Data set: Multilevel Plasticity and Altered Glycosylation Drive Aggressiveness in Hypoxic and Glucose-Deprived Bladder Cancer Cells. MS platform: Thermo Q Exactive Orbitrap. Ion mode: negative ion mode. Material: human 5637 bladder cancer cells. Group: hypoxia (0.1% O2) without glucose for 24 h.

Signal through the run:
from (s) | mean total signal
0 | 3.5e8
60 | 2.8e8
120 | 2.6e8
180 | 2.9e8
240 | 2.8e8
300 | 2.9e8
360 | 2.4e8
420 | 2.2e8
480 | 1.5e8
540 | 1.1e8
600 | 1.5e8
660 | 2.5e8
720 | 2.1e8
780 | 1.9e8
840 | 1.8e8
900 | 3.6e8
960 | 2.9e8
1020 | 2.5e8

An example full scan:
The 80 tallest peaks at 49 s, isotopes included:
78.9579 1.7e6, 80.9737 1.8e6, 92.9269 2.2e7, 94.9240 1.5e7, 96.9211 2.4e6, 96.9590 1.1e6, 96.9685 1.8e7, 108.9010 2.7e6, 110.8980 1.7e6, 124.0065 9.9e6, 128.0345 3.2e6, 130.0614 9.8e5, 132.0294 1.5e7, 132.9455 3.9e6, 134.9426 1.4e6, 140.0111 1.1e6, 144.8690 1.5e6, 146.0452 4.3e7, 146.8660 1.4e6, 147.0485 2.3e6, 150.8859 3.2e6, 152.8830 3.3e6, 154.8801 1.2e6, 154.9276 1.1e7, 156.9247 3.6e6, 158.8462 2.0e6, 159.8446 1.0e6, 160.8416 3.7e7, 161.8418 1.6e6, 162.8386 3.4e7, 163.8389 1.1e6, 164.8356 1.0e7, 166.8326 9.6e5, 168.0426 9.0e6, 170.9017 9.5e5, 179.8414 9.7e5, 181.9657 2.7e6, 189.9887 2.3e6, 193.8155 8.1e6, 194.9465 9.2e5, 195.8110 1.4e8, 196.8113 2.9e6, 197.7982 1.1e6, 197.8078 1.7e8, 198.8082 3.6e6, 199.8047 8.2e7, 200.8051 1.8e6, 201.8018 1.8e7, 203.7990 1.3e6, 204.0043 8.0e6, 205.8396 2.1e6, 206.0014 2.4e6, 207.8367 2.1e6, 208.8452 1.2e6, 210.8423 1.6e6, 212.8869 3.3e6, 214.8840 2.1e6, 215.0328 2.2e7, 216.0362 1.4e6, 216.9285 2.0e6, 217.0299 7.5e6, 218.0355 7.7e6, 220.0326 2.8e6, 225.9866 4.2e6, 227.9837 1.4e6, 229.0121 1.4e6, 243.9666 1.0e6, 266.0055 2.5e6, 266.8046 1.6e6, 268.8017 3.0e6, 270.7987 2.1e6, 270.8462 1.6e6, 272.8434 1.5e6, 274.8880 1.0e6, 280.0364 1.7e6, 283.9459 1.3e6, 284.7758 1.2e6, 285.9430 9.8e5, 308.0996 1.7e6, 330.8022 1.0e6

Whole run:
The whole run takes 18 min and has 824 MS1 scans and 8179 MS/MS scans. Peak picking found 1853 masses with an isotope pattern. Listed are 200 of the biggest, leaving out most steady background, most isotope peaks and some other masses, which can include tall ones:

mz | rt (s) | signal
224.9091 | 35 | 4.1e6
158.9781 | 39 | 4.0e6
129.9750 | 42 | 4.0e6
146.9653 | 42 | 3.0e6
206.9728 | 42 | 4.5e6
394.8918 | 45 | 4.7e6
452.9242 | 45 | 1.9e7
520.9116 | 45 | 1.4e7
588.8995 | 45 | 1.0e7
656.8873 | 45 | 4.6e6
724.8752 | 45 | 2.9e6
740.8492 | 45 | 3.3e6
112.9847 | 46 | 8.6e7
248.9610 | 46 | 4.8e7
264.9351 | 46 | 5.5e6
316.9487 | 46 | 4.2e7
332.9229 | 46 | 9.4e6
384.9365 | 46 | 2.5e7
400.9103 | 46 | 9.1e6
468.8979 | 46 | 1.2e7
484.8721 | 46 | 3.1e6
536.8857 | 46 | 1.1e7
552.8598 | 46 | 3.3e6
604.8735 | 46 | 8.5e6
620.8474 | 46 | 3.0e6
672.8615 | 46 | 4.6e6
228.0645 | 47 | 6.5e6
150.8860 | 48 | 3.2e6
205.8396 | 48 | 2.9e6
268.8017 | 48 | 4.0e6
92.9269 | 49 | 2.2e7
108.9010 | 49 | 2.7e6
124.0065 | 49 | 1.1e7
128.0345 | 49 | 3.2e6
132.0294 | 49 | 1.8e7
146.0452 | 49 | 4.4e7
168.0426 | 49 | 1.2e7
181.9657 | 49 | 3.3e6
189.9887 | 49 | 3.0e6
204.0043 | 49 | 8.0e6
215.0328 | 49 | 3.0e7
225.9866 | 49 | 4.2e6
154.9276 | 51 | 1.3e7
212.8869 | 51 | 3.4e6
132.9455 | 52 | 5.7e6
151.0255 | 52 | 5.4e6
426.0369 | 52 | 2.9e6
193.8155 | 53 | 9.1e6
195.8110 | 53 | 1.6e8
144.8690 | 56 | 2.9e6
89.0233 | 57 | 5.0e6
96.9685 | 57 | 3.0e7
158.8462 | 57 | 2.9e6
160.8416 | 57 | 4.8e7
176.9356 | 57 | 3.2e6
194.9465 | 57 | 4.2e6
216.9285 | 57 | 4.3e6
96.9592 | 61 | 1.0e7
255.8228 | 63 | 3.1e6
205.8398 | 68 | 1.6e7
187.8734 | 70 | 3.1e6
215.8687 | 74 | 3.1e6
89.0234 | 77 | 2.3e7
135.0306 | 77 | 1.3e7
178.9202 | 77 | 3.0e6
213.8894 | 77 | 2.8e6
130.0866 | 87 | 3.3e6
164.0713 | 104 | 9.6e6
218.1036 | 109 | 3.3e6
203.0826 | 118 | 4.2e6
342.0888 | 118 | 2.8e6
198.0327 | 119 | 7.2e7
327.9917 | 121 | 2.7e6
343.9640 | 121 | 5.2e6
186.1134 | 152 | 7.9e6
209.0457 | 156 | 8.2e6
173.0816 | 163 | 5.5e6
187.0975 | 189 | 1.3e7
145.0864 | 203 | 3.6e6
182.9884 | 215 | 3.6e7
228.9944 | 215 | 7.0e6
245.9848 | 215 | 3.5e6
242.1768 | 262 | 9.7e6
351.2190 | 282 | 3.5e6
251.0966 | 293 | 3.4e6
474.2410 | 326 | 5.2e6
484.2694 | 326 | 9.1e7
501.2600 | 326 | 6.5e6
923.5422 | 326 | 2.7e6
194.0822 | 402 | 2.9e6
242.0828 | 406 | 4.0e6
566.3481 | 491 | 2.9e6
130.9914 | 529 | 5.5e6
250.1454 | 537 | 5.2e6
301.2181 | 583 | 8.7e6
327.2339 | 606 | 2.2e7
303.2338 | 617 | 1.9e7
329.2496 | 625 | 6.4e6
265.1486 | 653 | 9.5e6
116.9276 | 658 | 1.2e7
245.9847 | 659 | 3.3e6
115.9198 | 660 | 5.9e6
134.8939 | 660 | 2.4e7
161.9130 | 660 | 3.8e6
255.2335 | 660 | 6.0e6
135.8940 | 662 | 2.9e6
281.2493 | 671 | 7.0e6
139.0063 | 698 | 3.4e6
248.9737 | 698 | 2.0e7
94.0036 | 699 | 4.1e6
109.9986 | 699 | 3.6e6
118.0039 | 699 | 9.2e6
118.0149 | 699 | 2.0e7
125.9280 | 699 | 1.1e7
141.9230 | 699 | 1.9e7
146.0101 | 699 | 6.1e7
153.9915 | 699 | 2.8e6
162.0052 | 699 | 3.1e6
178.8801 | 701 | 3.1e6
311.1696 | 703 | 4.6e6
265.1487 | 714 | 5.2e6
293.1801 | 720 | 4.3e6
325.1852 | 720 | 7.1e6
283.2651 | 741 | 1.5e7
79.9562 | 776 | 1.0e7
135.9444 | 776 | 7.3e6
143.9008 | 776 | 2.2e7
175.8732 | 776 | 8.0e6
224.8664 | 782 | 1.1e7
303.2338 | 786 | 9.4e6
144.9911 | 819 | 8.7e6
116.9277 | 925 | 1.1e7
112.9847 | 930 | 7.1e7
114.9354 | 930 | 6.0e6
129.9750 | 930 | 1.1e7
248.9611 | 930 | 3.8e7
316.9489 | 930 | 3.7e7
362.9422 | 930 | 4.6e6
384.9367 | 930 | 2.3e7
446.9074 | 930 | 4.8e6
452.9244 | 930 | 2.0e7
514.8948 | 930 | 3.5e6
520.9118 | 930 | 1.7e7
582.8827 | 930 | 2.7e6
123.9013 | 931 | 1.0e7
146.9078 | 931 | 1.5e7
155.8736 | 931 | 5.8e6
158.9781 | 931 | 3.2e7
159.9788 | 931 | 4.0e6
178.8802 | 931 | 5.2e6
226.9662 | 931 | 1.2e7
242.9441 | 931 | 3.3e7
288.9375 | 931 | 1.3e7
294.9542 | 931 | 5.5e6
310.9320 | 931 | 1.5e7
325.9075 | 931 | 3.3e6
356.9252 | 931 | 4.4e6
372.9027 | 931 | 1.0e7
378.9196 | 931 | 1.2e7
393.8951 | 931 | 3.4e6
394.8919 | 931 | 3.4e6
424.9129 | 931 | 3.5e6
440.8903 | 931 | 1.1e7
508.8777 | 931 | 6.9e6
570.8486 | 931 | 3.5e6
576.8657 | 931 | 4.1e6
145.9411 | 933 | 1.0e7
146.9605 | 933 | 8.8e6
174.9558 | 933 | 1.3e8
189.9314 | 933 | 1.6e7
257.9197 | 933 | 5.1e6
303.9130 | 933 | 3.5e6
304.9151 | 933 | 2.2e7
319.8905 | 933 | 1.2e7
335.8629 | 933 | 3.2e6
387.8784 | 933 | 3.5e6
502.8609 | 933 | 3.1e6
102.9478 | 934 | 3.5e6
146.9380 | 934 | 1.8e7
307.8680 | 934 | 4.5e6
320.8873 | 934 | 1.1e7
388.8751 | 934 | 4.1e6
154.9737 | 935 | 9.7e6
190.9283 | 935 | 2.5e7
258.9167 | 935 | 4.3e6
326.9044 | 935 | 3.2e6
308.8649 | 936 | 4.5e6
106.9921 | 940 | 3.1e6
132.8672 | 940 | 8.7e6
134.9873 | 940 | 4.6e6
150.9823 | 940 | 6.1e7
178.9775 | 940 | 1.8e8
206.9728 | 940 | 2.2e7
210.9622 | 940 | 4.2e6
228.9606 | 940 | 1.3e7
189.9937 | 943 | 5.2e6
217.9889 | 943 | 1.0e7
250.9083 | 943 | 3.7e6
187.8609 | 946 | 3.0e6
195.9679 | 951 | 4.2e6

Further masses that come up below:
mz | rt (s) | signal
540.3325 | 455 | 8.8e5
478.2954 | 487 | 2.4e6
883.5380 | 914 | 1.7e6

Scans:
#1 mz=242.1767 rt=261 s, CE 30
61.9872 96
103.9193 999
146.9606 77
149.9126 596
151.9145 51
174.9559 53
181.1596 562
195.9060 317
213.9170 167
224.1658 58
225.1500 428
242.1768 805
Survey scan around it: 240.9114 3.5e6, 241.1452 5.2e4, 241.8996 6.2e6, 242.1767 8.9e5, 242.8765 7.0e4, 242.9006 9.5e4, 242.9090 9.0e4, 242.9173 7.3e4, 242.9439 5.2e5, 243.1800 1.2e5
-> Likely formula C13H25NO3 ([M-H]-, ion C13H24NO3-). Much of the strong signal is not assigned to this ion. The spectrum may be mixed.

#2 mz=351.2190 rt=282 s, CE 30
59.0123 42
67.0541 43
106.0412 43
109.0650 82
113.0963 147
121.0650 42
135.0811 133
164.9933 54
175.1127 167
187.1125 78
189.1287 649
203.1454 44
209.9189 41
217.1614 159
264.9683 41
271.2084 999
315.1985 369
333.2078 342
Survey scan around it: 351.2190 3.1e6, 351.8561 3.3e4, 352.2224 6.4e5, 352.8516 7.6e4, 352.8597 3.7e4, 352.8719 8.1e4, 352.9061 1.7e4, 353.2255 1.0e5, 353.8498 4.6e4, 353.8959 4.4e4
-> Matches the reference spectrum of Prostaglandin E2. Formula C20H32O5, ion [M-H]-, structure CCCCCC(O)C=CC1C(O)CC(=O)C1CC=CCCCC(=O)O. The spectrum does not separate it from prostaglandin h2 (CCCCCC(O)C=CC1C2CC(OO2)C1CC=CCCCC(=O)O). Belongs to Lipids and lipid-like molecules / Fatty Acyls.
Assigned peaks:
  135.0811 C9H11O-
  175.1127 C12H15O-
  189.1287 C13H17O-
  217.1614 C15H21O-
  271.2084 C19H27O- (CH4O4 lost)
  315.1985 C20H27O3- (2 H2O lost)
  333.2078 C20H29O4- (H2O lost)

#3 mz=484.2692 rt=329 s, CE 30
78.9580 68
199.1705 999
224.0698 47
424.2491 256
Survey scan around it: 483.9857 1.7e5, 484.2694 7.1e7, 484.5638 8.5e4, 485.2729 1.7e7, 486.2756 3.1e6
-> Fragments are those of a lysophosphatidylcholine. Mass fits LPC 12:0, C20H42NO7P, as [M+HCOO]-.
Assigned peaks:
  199.1705 C12H23O2-
  224.0698 C7H15NO5P-
  424.2491 C19H39NO7P- (C2H4O2 lost)

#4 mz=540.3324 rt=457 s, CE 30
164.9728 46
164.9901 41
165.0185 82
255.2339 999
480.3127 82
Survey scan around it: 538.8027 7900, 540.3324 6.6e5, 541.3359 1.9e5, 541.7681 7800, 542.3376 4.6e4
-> LPC 16:0, C24H50NO7P, [M+HCOO]-; lysophosphatidylcholine by its class-specific fragments.
Assigned peaks:
  255.2339 C16H31O2-
  480.3127 C23H47NO7P- (C2H4O2 lost)

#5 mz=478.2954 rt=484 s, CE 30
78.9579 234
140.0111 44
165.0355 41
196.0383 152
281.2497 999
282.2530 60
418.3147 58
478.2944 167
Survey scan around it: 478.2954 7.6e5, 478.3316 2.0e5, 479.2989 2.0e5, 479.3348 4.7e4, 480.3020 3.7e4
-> Level 3: LPE 18:1 | C23H46NO7P | [M-H]-. The chain is known only by its carbons and double bonds.
Assigned peaks:
  196.0383 C5H11NO5P-
  281.2497 C18H33O2-
  478.2944 C23H45NO7P- (precursor)

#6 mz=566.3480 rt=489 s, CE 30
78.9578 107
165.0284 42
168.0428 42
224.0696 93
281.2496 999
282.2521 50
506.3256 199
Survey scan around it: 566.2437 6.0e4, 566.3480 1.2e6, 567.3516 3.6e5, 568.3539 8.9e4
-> lysophosphatidylcholine; LPC 18:1; C26H52NO7P; [M+HCOO]-. Double-bond position and branching are not determined.
Assigned peaks:
  168.0428 C4H11NO4P-
  224.0696 C7H15NO5P-
  281.2496 C18H33O2-
  506.3256 C25H49NO7P- (C2H4O2 lost)

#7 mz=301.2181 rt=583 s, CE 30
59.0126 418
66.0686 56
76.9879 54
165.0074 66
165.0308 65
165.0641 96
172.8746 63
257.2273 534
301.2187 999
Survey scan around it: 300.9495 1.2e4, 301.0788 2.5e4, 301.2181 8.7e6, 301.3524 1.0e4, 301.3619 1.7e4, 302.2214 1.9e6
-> Likely formula C20H30O2 ([M-H]-, ion C20H29O2-).

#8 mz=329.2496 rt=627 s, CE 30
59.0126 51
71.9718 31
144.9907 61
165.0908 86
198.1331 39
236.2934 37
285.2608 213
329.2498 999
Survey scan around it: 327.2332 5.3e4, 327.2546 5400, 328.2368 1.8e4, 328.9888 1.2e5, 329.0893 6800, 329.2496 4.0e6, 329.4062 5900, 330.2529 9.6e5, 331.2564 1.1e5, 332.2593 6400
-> A weak lead: FA 22:5, C22H34O2, [M-H]-.

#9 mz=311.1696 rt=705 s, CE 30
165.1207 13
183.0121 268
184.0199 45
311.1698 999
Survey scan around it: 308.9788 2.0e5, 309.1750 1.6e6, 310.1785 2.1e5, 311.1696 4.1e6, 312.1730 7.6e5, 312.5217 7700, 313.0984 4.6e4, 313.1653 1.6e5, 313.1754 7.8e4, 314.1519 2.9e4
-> Likely formula C17H28O3S ([M-H]-, ion C17H27O3S-). Class: Benzene and substituted derivatives.
Assigned peaks:
  183.0121 C8H7O3S-
  184.0199 C8H8O3S-•
  311.1698 C17H27O3S- (precursor)
Structure candidates for C17H28O3S [M-H]-, most likely first:
  4-undecan-3-ylbenzenesulfonic acid, CCCCCCCCC(CC)c1ccc(S(=O)(=O)O)cc1, p=13%
  4-undecan-6-ylbenzenesulfonic acid, CCCCCC(CCCCC)c1ccc(S(=O)(=O)O)cc1, p=11%
  C11-LAS, CCCCCCC(CCCC)c1ccc(S(=O)(=O)O)cc1, p=7%
  4-undecan-2-ylbenzenesulfonic acid, CCCCCCCCCC(C)c1ccc(S(=O)(=O)O)cc1, p=7%
  something else, p=62%

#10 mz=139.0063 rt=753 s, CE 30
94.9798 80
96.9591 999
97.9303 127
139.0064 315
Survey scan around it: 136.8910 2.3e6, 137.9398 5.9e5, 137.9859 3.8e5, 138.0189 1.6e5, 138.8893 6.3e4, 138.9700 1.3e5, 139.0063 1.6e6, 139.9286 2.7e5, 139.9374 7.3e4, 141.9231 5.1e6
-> Likely formula C3H8O4S ([M-H]-, ion C3H7O4S-).

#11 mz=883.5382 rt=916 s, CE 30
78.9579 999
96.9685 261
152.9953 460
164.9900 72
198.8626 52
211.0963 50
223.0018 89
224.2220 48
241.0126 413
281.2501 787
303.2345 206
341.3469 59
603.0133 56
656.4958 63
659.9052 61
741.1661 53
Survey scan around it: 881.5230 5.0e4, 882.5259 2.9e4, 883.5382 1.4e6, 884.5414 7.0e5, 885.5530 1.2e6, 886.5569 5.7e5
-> [M-H]- of PI 18:1_20:4, C47H81O13P (rule-based lipid annotation).
Assigned peaks:
  223.0018 C6H8O7P-
  241.0126 C6H10O8P-
  281.2501 C18H33O2-
  303.2345 C20H31O2-

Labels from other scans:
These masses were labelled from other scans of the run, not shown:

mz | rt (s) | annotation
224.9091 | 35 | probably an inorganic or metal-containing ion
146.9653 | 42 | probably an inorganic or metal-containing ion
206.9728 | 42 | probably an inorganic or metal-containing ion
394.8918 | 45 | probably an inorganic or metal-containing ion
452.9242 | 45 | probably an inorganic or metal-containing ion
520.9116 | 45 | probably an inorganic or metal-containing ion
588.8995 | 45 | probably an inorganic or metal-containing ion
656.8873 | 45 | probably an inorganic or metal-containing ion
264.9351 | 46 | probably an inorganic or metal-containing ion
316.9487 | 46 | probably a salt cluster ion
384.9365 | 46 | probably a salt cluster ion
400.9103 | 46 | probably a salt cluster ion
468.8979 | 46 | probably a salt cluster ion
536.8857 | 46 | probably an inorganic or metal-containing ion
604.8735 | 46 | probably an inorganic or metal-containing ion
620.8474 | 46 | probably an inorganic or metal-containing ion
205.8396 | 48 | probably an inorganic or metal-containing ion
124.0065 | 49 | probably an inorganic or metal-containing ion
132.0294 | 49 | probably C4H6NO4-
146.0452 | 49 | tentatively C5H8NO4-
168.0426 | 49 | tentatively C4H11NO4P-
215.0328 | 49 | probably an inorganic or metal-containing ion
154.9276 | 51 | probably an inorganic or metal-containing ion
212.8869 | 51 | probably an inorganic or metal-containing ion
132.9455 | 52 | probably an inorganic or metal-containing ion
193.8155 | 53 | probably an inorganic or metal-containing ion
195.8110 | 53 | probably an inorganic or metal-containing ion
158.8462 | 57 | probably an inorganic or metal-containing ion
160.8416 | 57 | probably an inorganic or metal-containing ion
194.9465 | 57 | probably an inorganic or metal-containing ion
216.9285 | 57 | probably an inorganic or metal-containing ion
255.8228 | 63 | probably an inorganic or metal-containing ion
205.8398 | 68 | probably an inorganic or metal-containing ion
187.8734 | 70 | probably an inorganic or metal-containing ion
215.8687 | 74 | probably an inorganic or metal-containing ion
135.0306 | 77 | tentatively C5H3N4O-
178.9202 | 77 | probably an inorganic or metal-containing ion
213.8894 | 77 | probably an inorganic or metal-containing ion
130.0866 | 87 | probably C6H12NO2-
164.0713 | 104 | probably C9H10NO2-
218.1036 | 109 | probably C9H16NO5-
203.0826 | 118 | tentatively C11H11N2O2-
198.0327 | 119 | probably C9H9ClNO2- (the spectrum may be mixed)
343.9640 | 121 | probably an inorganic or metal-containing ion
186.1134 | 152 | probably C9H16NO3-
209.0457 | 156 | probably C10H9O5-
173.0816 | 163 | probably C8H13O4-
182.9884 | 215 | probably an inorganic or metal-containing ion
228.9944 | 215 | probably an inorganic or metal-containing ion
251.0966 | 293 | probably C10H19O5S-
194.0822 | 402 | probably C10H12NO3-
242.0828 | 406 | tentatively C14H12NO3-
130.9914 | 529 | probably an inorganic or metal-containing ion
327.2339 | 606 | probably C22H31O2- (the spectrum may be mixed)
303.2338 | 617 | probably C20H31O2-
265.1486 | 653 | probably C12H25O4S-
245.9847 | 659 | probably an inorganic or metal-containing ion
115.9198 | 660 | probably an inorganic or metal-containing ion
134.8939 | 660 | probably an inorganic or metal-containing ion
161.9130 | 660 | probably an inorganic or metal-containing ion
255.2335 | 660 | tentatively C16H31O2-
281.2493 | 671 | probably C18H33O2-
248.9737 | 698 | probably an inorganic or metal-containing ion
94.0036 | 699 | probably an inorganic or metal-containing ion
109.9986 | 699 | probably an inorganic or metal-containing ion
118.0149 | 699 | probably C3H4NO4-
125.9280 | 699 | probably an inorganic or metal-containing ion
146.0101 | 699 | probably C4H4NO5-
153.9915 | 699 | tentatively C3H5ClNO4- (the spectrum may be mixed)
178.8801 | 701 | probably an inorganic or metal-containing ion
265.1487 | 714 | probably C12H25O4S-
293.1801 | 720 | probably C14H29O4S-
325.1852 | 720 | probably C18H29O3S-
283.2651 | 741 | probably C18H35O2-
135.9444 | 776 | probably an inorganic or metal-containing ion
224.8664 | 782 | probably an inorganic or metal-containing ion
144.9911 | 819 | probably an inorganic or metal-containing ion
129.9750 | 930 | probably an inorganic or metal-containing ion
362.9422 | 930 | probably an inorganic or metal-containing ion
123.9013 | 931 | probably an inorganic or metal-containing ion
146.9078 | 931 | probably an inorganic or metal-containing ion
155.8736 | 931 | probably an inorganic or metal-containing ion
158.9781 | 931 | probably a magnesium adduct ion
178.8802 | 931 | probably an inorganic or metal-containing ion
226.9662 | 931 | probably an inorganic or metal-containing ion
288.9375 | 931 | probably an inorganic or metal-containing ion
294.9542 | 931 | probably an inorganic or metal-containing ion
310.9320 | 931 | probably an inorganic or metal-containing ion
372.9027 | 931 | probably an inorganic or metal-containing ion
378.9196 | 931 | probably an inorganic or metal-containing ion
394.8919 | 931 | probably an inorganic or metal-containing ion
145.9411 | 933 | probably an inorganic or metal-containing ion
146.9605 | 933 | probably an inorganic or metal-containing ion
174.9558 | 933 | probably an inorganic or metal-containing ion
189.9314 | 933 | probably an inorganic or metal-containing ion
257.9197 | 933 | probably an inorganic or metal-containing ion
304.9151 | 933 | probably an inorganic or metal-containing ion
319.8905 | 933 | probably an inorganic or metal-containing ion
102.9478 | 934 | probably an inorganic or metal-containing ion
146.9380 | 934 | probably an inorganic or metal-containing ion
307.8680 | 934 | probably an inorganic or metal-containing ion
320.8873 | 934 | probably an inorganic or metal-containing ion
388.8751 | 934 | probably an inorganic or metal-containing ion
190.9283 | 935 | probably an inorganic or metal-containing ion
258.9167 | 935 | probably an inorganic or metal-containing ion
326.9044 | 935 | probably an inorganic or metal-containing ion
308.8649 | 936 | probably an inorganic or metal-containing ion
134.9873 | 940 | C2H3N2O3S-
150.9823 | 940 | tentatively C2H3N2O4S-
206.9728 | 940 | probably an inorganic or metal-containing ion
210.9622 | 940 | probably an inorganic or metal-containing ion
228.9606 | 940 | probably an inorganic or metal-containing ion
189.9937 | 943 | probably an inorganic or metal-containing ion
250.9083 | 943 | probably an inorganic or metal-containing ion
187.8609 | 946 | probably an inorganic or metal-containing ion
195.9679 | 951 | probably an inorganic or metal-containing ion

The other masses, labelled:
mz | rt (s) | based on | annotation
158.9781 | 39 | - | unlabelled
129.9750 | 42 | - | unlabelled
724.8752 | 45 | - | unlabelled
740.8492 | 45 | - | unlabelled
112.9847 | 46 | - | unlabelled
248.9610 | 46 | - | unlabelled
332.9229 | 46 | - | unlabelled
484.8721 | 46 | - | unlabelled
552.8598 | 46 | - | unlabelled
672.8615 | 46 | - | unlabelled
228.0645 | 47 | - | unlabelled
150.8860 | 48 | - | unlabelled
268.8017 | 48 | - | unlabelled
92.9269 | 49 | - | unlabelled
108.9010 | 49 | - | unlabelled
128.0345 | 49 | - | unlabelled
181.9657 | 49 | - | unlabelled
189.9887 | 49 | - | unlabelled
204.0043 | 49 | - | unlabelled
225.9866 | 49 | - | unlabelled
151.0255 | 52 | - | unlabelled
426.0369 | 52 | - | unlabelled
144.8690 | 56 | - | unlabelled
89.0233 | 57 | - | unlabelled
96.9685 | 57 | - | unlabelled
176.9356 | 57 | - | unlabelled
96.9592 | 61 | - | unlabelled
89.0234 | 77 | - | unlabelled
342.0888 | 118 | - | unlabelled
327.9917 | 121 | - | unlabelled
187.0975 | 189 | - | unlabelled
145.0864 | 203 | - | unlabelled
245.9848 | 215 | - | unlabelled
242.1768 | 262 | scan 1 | probably C13H25NO3 [M-H]- (the spectrum may be mixed)
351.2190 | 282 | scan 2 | putatively Prostaglandin E2 or an isomer, C20H32O5 [M-H]-
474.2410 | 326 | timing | probably [M+Cl]- of the molecule that gives 484.2694 (LPC 12:0)
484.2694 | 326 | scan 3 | LPC 12:0, C20H42NO7P [M+HCOO]-
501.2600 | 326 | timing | probably [M+NO3]- of the molecule that gives 484.2694 (LPC 12:0)
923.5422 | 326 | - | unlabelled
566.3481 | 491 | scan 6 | LPC 18:1, C26H52NO7P [M+HCOO]-
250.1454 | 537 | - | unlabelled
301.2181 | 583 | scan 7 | probably C20H30O2 [M-H]-
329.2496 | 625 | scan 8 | tentatively FA 22:5, C22H34O2 [M-H]-
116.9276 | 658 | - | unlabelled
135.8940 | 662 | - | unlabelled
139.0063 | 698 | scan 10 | probably C3H8O4S [M-H]-
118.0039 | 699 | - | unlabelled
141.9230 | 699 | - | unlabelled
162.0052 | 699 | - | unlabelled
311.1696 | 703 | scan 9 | probably C17H28O3S [M-H]-
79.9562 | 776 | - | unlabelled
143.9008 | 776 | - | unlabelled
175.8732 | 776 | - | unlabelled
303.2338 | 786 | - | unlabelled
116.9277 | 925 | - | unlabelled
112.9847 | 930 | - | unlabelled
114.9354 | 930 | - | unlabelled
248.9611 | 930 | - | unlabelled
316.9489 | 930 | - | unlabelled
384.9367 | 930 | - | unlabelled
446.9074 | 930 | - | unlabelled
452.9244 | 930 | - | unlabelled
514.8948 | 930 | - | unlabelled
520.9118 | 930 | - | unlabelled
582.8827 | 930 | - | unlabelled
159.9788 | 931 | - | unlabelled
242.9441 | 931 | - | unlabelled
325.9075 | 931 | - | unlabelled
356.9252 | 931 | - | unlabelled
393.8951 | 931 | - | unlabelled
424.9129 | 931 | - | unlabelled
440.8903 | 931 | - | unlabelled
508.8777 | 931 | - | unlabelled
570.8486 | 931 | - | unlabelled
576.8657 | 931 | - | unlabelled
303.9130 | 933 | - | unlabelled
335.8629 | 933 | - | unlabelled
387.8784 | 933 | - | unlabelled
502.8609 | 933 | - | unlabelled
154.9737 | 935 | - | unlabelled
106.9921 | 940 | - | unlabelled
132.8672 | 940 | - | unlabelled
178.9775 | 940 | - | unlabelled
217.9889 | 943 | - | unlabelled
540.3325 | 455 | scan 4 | LPC 16:0, C24H50NO7P [M+HCOO]-
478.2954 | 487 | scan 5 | LPE 18:1, C23H46NO7P [M-H]-
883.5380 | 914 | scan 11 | PI 18:1_20:4, C47H81O13P [M-H]-

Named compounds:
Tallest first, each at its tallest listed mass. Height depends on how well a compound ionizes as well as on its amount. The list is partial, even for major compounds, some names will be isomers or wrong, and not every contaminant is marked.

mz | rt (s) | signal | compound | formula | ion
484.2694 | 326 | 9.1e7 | LPC 12:0 | C20H42NO7P | [M+HCOO]-
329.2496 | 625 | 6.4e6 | tentatively FA 22:5 | C22H34O2 | [M-H]-
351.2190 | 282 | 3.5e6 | putatively Prostaglandin E2 or an isomer | C20H32O5 | [M-H]-
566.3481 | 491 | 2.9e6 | LPC 18:1 | C26H52NO7P | [M+HCOO]-
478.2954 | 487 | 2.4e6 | LPE 18:1 | C23H46NO7P | [M-H]-
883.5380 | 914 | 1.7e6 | PI 18:1_20:4 | C47H81O13P | [M-H]-
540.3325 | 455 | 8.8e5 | LPC 16:0 | C24H50NO7P | [M+HCOO]-